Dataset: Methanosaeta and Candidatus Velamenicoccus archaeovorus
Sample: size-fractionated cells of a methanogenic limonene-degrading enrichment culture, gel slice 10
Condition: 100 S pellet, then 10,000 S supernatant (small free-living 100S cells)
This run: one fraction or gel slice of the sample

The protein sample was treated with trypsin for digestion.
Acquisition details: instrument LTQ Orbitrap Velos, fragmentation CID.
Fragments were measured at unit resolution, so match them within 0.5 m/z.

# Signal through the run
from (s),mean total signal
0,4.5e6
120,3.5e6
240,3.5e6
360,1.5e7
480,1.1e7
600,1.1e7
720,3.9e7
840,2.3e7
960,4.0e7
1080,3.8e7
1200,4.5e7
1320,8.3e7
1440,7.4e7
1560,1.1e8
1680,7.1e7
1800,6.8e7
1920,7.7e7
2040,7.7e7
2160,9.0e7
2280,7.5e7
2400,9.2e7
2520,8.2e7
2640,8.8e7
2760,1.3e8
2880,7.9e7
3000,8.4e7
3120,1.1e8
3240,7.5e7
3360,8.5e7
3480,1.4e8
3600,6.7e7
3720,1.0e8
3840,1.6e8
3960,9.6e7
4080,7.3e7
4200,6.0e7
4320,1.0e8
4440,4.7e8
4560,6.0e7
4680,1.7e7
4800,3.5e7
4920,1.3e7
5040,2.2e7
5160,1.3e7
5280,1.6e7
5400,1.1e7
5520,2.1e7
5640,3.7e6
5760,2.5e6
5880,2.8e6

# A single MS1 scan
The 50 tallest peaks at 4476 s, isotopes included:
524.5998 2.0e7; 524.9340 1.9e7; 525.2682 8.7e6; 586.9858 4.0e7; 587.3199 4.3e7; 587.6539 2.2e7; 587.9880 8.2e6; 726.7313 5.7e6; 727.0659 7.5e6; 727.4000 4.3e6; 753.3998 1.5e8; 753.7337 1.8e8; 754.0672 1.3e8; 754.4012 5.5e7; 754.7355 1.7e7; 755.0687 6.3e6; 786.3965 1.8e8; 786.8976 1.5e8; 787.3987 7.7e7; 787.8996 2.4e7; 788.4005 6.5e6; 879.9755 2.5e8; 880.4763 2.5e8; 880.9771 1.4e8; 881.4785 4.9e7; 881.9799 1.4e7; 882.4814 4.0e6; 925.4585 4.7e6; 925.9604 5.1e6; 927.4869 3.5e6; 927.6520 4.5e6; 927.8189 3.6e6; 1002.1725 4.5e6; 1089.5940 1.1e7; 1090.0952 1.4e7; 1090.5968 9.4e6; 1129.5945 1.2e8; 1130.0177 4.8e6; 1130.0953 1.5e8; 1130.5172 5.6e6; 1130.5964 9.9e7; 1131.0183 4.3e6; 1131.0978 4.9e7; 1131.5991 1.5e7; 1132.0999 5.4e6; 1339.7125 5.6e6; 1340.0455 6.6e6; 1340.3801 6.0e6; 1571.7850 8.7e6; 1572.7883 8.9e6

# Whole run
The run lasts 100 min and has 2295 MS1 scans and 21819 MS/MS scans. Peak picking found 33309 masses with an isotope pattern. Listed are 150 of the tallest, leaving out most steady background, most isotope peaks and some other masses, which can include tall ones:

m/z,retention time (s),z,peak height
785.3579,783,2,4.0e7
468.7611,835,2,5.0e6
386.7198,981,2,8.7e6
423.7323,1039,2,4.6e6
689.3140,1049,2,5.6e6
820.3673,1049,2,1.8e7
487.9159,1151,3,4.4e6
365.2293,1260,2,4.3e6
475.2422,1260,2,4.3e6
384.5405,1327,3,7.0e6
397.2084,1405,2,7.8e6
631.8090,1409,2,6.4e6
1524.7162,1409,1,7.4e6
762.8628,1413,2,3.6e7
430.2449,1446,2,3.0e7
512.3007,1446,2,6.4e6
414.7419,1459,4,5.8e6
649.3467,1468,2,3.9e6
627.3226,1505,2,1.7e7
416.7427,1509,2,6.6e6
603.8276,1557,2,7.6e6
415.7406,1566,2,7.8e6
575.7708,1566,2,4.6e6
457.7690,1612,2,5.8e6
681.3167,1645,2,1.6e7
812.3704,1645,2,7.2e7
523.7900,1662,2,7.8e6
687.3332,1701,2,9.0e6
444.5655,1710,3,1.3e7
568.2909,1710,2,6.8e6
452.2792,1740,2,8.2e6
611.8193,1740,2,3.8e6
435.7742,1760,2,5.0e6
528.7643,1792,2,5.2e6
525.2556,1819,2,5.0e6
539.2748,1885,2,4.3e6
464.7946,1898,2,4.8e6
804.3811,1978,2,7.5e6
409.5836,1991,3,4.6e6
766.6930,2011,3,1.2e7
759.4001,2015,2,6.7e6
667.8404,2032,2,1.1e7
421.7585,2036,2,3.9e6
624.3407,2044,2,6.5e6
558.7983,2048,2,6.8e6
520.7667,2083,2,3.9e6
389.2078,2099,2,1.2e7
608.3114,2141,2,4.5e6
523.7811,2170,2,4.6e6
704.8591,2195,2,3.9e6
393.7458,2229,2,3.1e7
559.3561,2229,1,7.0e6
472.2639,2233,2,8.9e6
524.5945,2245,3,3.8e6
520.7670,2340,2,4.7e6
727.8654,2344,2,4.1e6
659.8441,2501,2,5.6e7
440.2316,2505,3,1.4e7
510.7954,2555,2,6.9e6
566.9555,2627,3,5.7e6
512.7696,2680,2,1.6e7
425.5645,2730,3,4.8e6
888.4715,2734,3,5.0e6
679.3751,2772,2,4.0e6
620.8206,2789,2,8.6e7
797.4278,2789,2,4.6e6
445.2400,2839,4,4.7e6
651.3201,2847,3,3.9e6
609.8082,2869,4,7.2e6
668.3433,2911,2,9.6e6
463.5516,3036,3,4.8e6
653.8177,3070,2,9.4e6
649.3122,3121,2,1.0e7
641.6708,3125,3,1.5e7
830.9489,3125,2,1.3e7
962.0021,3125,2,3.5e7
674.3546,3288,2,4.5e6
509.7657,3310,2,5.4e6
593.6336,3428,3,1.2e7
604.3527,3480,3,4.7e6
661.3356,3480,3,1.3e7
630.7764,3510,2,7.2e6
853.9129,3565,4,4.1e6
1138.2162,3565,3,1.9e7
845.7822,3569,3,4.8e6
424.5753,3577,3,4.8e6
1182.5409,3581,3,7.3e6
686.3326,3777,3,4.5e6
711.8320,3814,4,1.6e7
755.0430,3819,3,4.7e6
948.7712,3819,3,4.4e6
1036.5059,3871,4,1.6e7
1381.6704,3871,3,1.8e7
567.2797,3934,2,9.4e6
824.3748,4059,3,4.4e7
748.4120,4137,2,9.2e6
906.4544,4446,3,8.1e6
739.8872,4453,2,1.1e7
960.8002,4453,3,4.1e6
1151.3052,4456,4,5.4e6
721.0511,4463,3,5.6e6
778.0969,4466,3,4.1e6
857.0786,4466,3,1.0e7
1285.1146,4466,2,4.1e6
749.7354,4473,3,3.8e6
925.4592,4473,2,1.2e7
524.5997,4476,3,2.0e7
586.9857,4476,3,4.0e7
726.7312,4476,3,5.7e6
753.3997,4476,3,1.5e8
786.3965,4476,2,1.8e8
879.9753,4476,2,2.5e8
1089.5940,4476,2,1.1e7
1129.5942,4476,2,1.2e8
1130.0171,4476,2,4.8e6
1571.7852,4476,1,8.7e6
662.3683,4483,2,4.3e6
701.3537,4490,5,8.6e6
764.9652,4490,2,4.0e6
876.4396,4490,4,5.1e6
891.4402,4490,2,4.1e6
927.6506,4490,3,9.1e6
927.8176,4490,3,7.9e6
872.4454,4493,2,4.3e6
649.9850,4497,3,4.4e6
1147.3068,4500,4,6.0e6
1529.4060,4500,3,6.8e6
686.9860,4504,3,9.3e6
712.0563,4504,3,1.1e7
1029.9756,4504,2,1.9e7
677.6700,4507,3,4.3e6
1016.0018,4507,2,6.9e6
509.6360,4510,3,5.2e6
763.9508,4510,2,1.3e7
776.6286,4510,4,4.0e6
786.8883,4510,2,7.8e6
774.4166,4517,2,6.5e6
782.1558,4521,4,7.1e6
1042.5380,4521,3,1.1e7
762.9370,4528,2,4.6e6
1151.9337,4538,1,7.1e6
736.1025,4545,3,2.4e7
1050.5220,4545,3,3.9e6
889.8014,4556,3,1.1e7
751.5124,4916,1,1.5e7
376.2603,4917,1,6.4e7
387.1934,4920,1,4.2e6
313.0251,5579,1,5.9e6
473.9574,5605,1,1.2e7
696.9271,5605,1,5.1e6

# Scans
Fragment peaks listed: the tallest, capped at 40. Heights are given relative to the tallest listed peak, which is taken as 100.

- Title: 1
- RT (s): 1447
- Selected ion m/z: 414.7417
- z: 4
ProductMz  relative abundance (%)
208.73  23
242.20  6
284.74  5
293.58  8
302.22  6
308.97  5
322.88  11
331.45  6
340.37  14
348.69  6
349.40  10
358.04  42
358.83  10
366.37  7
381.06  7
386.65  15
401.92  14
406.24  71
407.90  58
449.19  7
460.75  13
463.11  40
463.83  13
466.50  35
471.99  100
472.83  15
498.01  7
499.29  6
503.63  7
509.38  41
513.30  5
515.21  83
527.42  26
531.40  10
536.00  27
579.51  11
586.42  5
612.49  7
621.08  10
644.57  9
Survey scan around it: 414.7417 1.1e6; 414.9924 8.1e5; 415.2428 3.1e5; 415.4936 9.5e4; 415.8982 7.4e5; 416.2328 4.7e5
Rank 1: LKQESQQVALDLRK (almost certain, 99%)
What each peak is: 208.73 -> y3++, 531.40 -> y4+, 322.88 -> y5++, 407.90 -> y7++, 471.99 -> y8++, 536.00 -> y9++, 579.51 -> y10++, 386.65 -> y10+++, 515.21 -> y13+++, 242.20 -> b2+, 499.29 -> b4+, 586.42 -> b5+, 621.08 -> b11++, 513.30 -> y4-H2O+

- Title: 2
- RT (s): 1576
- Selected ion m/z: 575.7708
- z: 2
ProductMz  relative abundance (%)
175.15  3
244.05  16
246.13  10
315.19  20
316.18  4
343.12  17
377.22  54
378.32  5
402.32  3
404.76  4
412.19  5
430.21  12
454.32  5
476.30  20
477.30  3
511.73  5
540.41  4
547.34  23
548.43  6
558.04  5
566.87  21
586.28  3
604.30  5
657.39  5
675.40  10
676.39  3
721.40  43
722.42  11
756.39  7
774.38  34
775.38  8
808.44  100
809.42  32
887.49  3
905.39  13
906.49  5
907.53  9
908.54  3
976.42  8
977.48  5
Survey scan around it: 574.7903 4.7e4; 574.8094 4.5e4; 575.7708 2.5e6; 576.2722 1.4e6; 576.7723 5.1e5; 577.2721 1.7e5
Rank 1: AGDVSC[Propionamide]AVMAR (almost certain, 99%)
What each peak is: 175.15 -> y1+, 246.13 -> y2+, 377.22 -> y3+, 476.30 -> y4+, 547.34 -> y5+, 721.40 -> y6+, 808.44 -> y7+, 404.76 -> y7++, 907.53 -> y8+, 454.32 -> y8++, 511.73 -> y9++, 540.41 -> y10++, 244.05 -> b3+, 343.12 -> b4+, 430.21 -> b5+, 604.30 -> b6+, 675.40 -> b7+, 774.38 -> b8+, 905.39 -> b9+, 976.42 -> b10+, 412.19 -> b5-H2O+, 586.28 -> b6-H2O+, 657.39 -> b7-H2O+, 756.39 -> b8-H2O+, 887.49 -> b9-H2O+, 315.19 -> a4+, 402.32 -> a5+, 566.87 -> parent-H2O++, 378.32 -> y3+ M+1, 477.30 -> y4+ M+1, 548.43 -> y5+ M+1, 676.39 -> b7+ M+1, 722.42 -> y6+ M+1, 775.38 -> b8+ M+1, 809.42 -> y7+ M+1, 906.49 -> b9+ M+1, 908.54 -> y8+ M+1, 977.48 -> b10+ M+1

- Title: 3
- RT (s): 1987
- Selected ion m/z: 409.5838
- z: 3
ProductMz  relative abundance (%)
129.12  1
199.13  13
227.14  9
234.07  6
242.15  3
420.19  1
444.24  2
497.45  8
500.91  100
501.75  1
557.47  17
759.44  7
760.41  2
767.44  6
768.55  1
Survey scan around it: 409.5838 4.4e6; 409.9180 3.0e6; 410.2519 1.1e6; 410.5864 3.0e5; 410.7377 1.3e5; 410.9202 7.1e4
Rank 1: IILKPLEADSK (almost certain, 99%)
What each peak is: 234.07 -> y2+, 420.19 -> y4+, 759.44 -> y7+, 444.24 -> y8++, 500.91 -> y9++, 557.47 -> y10++, 227.14 -> b2+, 497.45 -> b9++, 129.12 -> y1-H2O+, 199.13 -> a2+, 760.41 -> y7+ M+1

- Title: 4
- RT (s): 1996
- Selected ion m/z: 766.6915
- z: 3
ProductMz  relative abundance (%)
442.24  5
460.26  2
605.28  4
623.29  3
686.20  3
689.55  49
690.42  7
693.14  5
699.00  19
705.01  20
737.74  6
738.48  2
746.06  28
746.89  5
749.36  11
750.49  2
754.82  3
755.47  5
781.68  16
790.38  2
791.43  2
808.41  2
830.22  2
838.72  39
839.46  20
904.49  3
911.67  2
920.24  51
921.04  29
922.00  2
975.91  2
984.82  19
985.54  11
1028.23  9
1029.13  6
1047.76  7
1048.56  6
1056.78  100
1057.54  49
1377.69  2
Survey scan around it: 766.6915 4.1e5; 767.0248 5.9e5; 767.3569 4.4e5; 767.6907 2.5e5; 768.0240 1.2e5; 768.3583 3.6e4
Rank 1: SVGSEYNALPNAEEKQNYER (highly likely, 90%)
What each peak is: 1377.69 -> y11+, 689.55 -> y11++, 746.06 -> y12++, 781.68 -> y13++, 838.72 -> y14++, 920.24 -> y15++, 984.82 -> y16++, 1028.23 -> y17++, 1056.78 -> y18++, 705.01 -> y18+++, 460.26 -> b5+, 623.29 -> b6+, 808.41 -> b8+, 442.24 -> b5-H2O+, 605.28 -> b6-H2O+, 790.38 -> b8-H2O+, 904.49 -> b9-NH3+, 699.00 -> y18-H2O+++ or y18-NH3+++

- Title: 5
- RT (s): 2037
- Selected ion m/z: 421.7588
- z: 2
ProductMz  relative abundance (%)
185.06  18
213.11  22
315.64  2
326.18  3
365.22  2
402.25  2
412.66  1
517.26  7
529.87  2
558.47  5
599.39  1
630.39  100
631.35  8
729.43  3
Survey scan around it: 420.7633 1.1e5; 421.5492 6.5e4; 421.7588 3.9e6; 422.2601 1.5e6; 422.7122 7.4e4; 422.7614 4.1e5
Rank 1: IVLDNIR (almost certain, 99%)
What each peak is: 402.25 -> y3+, 517.26 -> y4+, 630.39 -> y5+, 315.64 -> y5++, 729.43 -> y6+, 213.11 -> b2+, 326.18 -> b3+, 185.06 -> a2+, 631.35 -> y5+ M+1

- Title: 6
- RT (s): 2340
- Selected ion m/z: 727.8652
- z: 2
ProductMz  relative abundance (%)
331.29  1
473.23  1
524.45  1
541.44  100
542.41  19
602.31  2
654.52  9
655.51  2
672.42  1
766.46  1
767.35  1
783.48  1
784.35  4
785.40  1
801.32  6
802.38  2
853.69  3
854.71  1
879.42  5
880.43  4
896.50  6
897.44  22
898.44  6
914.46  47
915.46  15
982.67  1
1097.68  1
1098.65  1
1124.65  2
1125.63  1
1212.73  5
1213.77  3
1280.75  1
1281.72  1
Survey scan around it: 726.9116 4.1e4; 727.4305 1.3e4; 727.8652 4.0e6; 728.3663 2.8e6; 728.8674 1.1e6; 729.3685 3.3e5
Rank 1: NQDDEQAIPLGVR (almost certain, 99%)
What each peak is: 331.29 -> y3+, 541.44 -> y5+, 654.52 -> y6+, 853.69 -> y8+, 1212.73 -> y11+, 473.23 -> b4+, 602.31 -> b5+, 801.32 -> b7+, 914.46 -> b8+, 1124.65 -> b10+, 1280.75 -> b12+, 784.35 -> b7-NH3+, 896.50 -> b8-H2O+, 897.44 -> b8-NH3+, 542.41 -> y5+ M+1, 655.51 -> y6+ M+1, 785.40 -> b7-NH3+ M+1, 802.38 -> b7+ M+1, 854.71 -> y8+ M+1, 898.44 -> b8-NH3+ M+1, 915.46 -> b8+ M+1, 1125.63 -> b10+ M+1, 1213.77 -> y11+ M+1, 1281.72 -> b12+ M+1

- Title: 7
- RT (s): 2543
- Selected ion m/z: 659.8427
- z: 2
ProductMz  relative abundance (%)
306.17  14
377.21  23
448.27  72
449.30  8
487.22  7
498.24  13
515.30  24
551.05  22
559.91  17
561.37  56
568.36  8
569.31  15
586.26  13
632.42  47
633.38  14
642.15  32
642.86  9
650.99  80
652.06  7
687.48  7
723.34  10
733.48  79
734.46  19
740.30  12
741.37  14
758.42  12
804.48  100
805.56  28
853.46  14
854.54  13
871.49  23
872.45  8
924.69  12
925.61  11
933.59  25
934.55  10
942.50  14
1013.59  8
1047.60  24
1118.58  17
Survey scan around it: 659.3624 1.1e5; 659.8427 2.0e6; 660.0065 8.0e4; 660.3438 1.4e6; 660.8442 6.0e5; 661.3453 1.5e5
Rank 1: LSANEATAIAAMR (almost certain, 99%)
What each peak is: 306.17 -> y2+, 377.21 -> y3+, 448.27 -> y4+, 561.37 -> y5+, 632.42 -> y6+, 733.48 -> y7+, 804.48 -> y8+, 933.59 -> y9+, 1047.60 -> y10+, 1118.58 -> y11+, 559.91 -> y11++, 515.30 -> b5+, 586.26 -> b6+, 687.48 -> b7+, 758.42 -> b8+, 871.49 -> b9+, 942.50 -> b10+, 1013.59 -> b11+, 498.24 -> b5-NH3+, 568.36 -> b6-H2O+, 569.31 -> b6-NH3+, 740.30 -> b8-H2O+, 741.37 -> b8-NH3+, 853.46 -> b9-H2O+, 487.22 -> a5+, 650.99 -> parent-H2O++, 449.30 -> y4+ M+1, 633.38 -> y6+ M+1, 734.46 -> y7+ M+1, 805.56 -> y8+ M+1, 872.45 -> b9+ M+1, 934.55 -> y9+ M+1

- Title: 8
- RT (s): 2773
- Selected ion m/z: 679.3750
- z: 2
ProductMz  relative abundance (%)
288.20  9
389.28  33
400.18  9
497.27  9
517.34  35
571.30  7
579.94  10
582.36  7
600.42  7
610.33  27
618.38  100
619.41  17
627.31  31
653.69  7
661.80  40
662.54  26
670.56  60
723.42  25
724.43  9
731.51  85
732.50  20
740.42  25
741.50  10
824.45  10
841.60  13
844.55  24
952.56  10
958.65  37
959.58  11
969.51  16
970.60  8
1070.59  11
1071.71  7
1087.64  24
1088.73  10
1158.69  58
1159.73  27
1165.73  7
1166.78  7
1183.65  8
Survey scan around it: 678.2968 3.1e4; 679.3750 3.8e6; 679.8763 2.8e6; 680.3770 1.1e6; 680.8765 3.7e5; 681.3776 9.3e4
Rank 1: AQAENLLTQTLR (almost certain, 99%)
What each peak is: 288.20 -> y2+, 389.28 -> y3+, 517.34 -> y4+, 618.38 -> y5+, 731.51 -> y6+, 844.55 -> y7+, 958.65 -> y8+, 1087.64 -> y9+, 1158.69 -> y10+, 579.94 -> y10++, 400.18 -> b4+, 627.31 -> b6+, 740.42 -> b7+, 841.60 -> b8+, 969.51 -> b9+, 1070.59 -> b10+, 1183.65 -> b11+, 600.42 -> y5-H2O+, 497.27 -> b5-NH3+, 610.33 -> b6-NH3+, 723.42 -> b7-NH3+, 824.45 -> b8-NH3+, 952.56 -> b9-NH3+, 1165.73 -> b11-H2O+, 670.56 -> parent-H2O++, 619.41 -> y5+ M+1, 724.43 -> b7-NH3+ M+1, 732.50 -> y6+ M+1, 741.50 -> b7+ M+1, 959.58 -> y8+ M+1, 970.60 -> b9+ M+1, 1071.71 -> b10+ M+1, 1088.73 -> y9+ M+1, 1159.73 -> y10+ M+1

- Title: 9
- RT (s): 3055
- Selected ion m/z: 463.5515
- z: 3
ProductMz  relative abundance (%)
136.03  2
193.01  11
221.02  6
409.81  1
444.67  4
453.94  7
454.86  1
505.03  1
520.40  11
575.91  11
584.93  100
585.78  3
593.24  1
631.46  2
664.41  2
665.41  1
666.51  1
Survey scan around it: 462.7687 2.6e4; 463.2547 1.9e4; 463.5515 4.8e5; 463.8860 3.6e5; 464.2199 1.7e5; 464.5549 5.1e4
Rank 1: GYEDMEEFLKK (highly likely, 90%)
What each peak is: 664.41 -> y5+, 520.40 -> y8++, 584.93 -> y9++, 444.67 -> y10+++, 221.02 -> b2+, 453.94 -> y7-H2O++, 575.91 -> y9-H2O++, 193.01 -> a2+, 136.03 -> Y immonium, 665.41 -> y5+ M+1

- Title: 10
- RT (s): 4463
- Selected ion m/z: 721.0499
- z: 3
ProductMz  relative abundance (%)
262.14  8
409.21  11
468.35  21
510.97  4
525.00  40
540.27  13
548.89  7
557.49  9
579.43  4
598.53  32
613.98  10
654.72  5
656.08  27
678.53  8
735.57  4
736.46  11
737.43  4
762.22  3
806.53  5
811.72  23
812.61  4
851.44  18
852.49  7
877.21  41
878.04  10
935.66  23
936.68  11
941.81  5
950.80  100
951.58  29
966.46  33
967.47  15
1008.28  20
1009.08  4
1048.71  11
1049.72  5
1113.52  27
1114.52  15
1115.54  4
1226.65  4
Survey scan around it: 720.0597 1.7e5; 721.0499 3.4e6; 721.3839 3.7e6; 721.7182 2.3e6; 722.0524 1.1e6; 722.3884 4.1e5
Rank 1: RPLLVVGAELFDDPVMFDK (almost certain, 99%)
What each peak is: 262.14 -> y2+, 409.21 -> y3+, 540.27 -> y4+, 736.46 -> y6+, 851.44 -> y7+, 966.46 -> y8+, 1113.52 -> y9+, 557.49 -> y9++, 1226.65 -> y10+, 613.98 -> y10++, 579.43 -> b5+, 735.57 -> b7+, 806.53 -> b8+, 935.66 -> b9+, 468.35 -> b9++, 1048.71 -> b10+, 525.00 -> b10++, 598.53 -> b11++, 656.08 -> b12++, 762.22 -> b14++, 811.72 -> b15++, 877.21 -> b16++, 950.80 -> b17++, 1008.28 -> b18++, 678.53 -> b6+ or y11++, 737.43 -> y6+ M+1, 852.49 -> y7+ M+1, 936.68 -> b9+ M+1, 967.47 -> y8+ M+1, 1049.72 -> b10+ M+1, 1114.52 -> y9+ M+1

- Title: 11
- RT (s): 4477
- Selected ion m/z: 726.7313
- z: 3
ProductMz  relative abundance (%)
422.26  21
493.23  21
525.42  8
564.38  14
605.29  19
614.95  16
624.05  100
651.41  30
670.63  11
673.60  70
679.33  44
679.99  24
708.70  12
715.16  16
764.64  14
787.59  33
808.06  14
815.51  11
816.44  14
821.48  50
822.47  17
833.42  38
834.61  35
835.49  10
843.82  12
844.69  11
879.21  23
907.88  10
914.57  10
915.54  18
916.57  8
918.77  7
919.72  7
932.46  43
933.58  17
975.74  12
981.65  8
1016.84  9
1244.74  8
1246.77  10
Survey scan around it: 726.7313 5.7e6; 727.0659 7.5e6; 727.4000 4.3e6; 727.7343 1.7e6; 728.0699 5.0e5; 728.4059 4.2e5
Rank 1: YNTLIEVVPTNIVASAAGFAK (almost certain, 99%)
What each peak is: 422.26 -> y4+, 493.23 -> y5+, 564.38 -> y6+, 651.41 -> y7+, 821.48 -> y9+, 1246.77 -> y13+, 624.05 -> y13++, 673.60 -> y14++, 787.59 -> y16++, 605.29 -> b5+, 833.42 -> b7+, 932.46 -> b8+, 1244.74 -> b11+, 679.33 -> b12++, 764.64 -> b14++, 808.06 -> b15++, 879.21 -> b17++, 907.88 -> b18++, 1016.84 -> b20++, 614.95 -> y13-H2O++, 815.51 -> b7-H2O+, 816.44 -> b7-NH3+, 914.57 -> b8-H2O+, 915.54 -> b8-NH3+, 843.82 -> b16++ or y17++, 822.47 -> y9+ M+1, 916.57 -> b8-NH3+ M+1, 933.58 -> b8+ M+1

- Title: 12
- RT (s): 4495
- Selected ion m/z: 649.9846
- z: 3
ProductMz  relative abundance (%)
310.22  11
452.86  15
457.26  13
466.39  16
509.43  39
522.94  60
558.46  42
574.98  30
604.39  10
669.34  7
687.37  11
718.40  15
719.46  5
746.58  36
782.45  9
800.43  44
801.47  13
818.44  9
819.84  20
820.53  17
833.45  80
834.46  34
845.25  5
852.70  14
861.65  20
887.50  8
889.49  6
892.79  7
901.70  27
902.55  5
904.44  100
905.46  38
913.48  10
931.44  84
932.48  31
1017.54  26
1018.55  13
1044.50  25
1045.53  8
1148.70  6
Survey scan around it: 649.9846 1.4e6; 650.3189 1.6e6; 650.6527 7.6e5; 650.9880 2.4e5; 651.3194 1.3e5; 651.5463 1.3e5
Rank 1: IIDDETLMIADNFFYK (almost certain, 99%)
What each peak is: 310.22 -> y2+, 604.39 -> y4+, 718.40 -> y5+, 833.45 -> y6+, 904.44 -> y7+, 452.86 -> y7++, 1017.54 -> y8+, 509.43 -> y8++, 1148.70 -> y9+, 574.98 -> y9++, 861.65 -> y14++, 687.37 -> b6+, 800.43 -> b7+, 931.44 -> b8+, 466.39 -> b8++, 1044.50 -> b9+, 522.94 -> b9++, 558.46 -> b10++, 819.84 -> b14++, 901.70 -> b15++, 887.50 -> y7-NH3+, 669.34 -> b6-H2O+, 782.45 -> b7-H2O+, 913.48 -> b8-H2O+, 457.26 -> y3+ or b4+, 746.58 -> y12++ or b13++, 719.46 -> y5+ M+1, 801.47 -> b7+ M+1, 834.46 -> y6+ M+1, 905.46 -> y7+ M+1, 932.48 -> b8+ M+1, 1018.55 -> y8+ M+1, 1045.53 -> b9+ M+1

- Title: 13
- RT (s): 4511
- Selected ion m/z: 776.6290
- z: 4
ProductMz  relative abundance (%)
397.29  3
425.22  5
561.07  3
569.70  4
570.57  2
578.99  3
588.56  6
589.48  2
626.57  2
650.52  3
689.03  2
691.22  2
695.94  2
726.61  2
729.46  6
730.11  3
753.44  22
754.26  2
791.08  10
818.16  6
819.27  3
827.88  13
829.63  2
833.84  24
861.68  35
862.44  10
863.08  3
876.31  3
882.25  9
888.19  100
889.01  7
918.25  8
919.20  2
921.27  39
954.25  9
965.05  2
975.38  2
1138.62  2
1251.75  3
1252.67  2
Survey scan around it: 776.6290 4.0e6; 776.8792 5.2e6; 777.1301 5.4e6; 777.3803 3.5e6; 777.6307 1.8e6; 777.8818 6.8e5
Rank 1: EDVVYQLATHILSEEVTHEEMFENLK (almost certain, 99%)
What each peak is: 650.52 -> y5+, 818.16 -> y13++, 861.68 -> y14++, 695.94 -> y17+++, 729.46 -> y18+++, 833.84 -> y21+++, 888.19 -> y22+++, 921.27 -> y23+++, 954.25 -> y24+++, 578.99 -> b10++, 425.22 -> b4-H2O+, 1138.62 -> b10-H2O+, 1251.75 -> b11-H2O+, 753.44 -> y12++ or y19+++, 791.08 -> b14-H2O++ or y20+++, 827.88 -> y21-NH3+++ or y21-H2O+++, 882.25 -> y22-NH3+++ or y22-H2O+++, 1252.67 -> b11-H2O+ M+1

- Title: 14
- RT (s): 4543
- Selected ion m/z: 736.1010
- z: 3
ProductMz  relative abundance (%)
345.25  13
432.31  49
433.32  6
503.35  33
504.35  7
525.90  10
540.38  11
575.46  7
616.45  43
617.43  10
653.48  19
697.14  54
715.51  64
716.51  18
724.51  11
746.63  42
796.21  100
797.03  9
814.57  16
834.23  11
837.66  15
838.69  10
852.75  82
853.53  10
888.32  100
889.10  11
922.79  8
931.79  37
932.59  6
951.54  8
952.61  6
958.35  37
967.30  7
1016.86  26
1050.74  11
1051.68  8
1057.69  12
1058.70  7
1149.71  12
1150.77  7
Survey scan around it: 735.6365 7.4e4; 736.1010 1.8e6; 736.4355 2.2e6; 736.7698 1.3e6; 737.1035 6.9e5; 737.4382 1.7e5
Rank 1: ALGAQVIALNVVNEVVIASAVR (almost certain, 99%)
What each peak is: 345.25 -> y3+, 432.31 -> y4+, 503.35 -> y5+, 616.45 -> y6+, 715.51 -> y7+, 814.57 -> y8+, 1057.69 -> y10+, 834.23 -> y16++, 540.38 -> b6+, 653.48 -> b7+, 724.51 -> b8+, 837.66 -> b9+, 951.54 -> b10+, 1050.74 -> b11+, 525.90 -> b11++, 1149.71 -> b12+, 575.46 -> b12++, 697.14 -> b14++, 746.63 -> b15++, 796.21 -> b16++, 852.75 -> b17++, 888.32 -> b18++, 931.79 -> b19++, 967.30 -> b20++, 1016.86 -> b21++, 922.79 -> b19-H2O++, 958.35 -> b20-H2O++, 433.32 -> y4+ M+1, 504.35 -> y5+ M+1, 617.43 -> y6+ M+1, 716.51 -> y7+ M+1, 838.69 -> b9+ M+1, 952.61 -> b10+ M+1, 1051.68 -> b11+ M+1, 1058.70 -> y10+ M+1, 1150.77 -> b12+ M+1

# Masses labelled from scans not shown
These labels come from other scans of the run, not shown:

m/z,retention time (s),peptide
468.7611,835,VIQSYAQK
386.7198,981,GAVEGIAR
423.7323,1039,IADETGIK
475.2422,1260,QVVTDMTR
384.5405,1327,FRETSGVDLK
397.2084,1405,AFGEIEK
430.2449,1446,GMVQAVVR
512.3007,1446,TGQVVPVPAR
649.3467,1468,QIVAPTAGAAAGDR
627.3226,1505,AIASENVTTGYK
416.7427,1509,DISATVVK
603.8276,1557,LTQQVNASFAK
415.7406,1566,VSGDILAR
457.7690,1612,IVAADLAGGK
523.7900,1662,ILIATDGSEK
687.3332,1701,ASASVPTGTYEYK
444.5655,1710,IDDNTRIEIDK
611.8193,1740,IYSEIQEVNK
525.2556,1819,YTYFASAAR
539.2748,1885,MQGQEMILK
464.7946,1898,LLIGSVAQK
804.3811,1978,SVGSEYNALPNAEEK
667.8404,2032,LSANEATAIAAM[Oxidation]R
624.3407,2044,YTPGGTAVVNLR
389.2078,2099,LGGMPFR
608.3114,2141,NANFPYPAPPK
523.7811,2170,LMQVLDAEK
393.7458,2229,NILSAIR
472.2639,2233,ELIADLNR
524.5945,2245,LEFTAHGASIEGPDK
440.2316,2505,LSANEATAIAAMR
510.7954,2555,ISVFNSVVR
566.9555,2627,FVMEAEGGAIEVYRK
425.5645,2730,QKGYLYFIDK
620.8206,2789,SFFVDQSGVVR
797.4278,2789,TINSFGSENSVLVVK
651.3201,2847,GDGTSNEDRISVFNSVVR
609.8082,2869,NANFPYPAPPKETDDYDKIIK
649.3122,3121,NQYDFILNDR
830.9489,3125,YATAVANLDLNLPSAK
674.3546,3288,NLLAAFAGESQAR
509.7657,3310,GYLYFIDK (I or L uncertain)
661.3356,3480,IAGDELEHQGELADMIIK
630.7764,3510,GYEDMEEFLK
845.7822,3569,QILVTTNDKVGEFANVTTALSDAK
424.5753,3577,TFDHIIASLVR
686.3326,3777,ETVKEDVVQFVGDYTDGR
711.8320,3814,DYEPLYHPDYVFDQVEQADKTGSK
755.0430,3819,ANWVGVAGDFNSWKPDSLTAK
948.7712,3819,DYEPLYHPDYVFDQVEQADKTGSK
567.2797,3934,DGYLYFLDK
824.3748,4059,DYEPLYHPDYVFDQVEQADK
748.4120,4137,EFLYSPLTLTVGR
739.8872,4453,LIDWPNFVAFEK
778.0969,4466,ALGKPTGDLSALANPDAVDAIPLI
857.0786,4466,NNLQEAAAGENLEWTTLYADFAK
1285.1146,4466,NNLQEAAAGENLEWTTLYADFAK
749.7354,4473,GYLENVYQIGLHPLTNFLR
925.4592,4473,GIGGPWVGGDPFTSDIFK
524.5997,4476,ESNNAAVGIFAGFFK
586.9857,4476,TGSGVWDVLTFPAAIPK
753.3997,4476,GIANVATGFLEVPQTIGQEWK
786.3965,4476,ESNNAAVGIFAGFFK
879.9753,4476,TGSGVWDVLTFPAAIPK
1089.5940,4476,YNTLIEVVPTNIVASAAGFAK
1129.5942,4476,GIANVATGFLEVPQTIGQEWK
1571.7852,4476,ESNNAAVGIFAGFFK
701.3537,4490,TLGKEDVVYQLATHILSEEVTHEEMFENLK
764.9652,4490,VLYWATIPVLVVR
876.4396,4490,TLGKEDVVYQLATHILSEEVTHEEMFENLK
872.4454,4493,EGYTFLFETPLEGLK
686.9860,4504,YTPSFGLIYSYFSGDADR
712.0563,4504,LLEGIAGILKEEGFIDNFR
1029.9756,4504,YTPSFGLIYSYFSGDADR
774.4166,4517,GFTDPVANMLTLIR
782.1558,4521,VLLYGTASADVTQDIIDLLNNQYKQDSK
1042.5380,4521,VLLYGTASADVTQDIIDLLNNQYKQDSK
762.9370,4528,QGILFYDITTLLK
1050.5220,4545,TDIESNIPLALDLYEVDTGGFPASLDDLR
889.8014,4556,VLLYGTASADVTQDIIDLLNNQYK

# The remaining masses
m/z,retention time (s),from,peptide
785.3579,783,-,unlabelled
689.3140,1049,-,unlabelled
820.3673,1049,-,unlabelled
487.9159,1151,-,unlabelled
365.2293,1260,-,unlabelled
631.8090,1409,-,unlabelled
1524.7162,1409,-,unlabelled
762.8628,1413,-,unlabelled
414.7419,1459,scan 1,LKQESQQVALDLRK
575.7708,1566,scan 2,AGDVSC[Propionamide]AVMAR
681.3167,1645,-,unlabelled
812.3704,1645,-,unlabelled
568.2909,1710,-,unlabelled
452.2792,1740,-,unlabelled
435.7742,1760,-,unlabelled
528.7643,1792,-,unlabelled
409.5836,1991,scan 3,IILKPLEADSK
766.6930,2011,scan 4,SVGSEYNALPNAEEKQNYER
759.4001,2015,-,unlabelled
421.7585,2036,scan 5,IVLDNIR
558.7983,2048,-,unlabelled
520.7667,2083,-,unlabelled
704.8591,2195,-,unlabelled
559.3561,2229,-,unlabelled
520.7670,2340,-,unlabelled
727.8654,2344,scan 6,NQDDEQAIPLGVR
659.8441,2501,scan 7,LSANEATAIAAMR
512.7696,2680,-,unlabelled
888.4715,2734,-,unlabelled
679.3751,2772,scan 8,AQAENLLTQTLR
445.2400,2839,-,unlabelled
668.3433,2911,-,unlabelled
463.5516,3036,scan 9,GYEDMEEFLKK
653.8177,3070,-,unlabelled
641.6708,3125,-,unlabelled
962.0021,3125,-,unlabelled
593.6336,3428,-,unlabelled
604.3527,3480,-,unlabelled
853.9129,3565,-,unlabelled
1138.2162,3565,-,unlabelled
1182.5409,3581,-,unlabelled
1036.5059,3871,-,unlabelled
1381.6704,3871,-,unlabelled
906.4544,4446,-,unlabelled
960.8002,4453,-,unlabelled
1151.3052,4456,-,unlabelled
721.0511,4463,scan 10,RPLLVVGAELFDDPVMFDK
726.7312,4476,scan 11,YNTLIEVVPTNIVASAAGFAK
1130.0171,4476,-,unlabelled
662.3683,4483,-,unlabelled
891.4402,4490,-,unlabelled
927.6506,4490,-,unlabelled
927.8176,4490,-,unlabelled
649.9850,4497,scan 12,IIDDETLMIADNFFYK
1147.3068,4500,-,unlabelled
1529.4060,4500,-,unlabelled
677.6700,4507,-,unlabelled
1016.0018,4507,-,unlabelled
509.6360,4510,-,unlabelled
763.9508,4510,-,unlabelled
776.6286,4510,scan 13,EDVVYQLATHILSEEVTHEEMFENLK
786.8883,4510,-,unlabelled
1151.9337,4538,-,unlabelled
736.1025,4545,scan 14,ALGAQVIALNVVNEVVIASAVR
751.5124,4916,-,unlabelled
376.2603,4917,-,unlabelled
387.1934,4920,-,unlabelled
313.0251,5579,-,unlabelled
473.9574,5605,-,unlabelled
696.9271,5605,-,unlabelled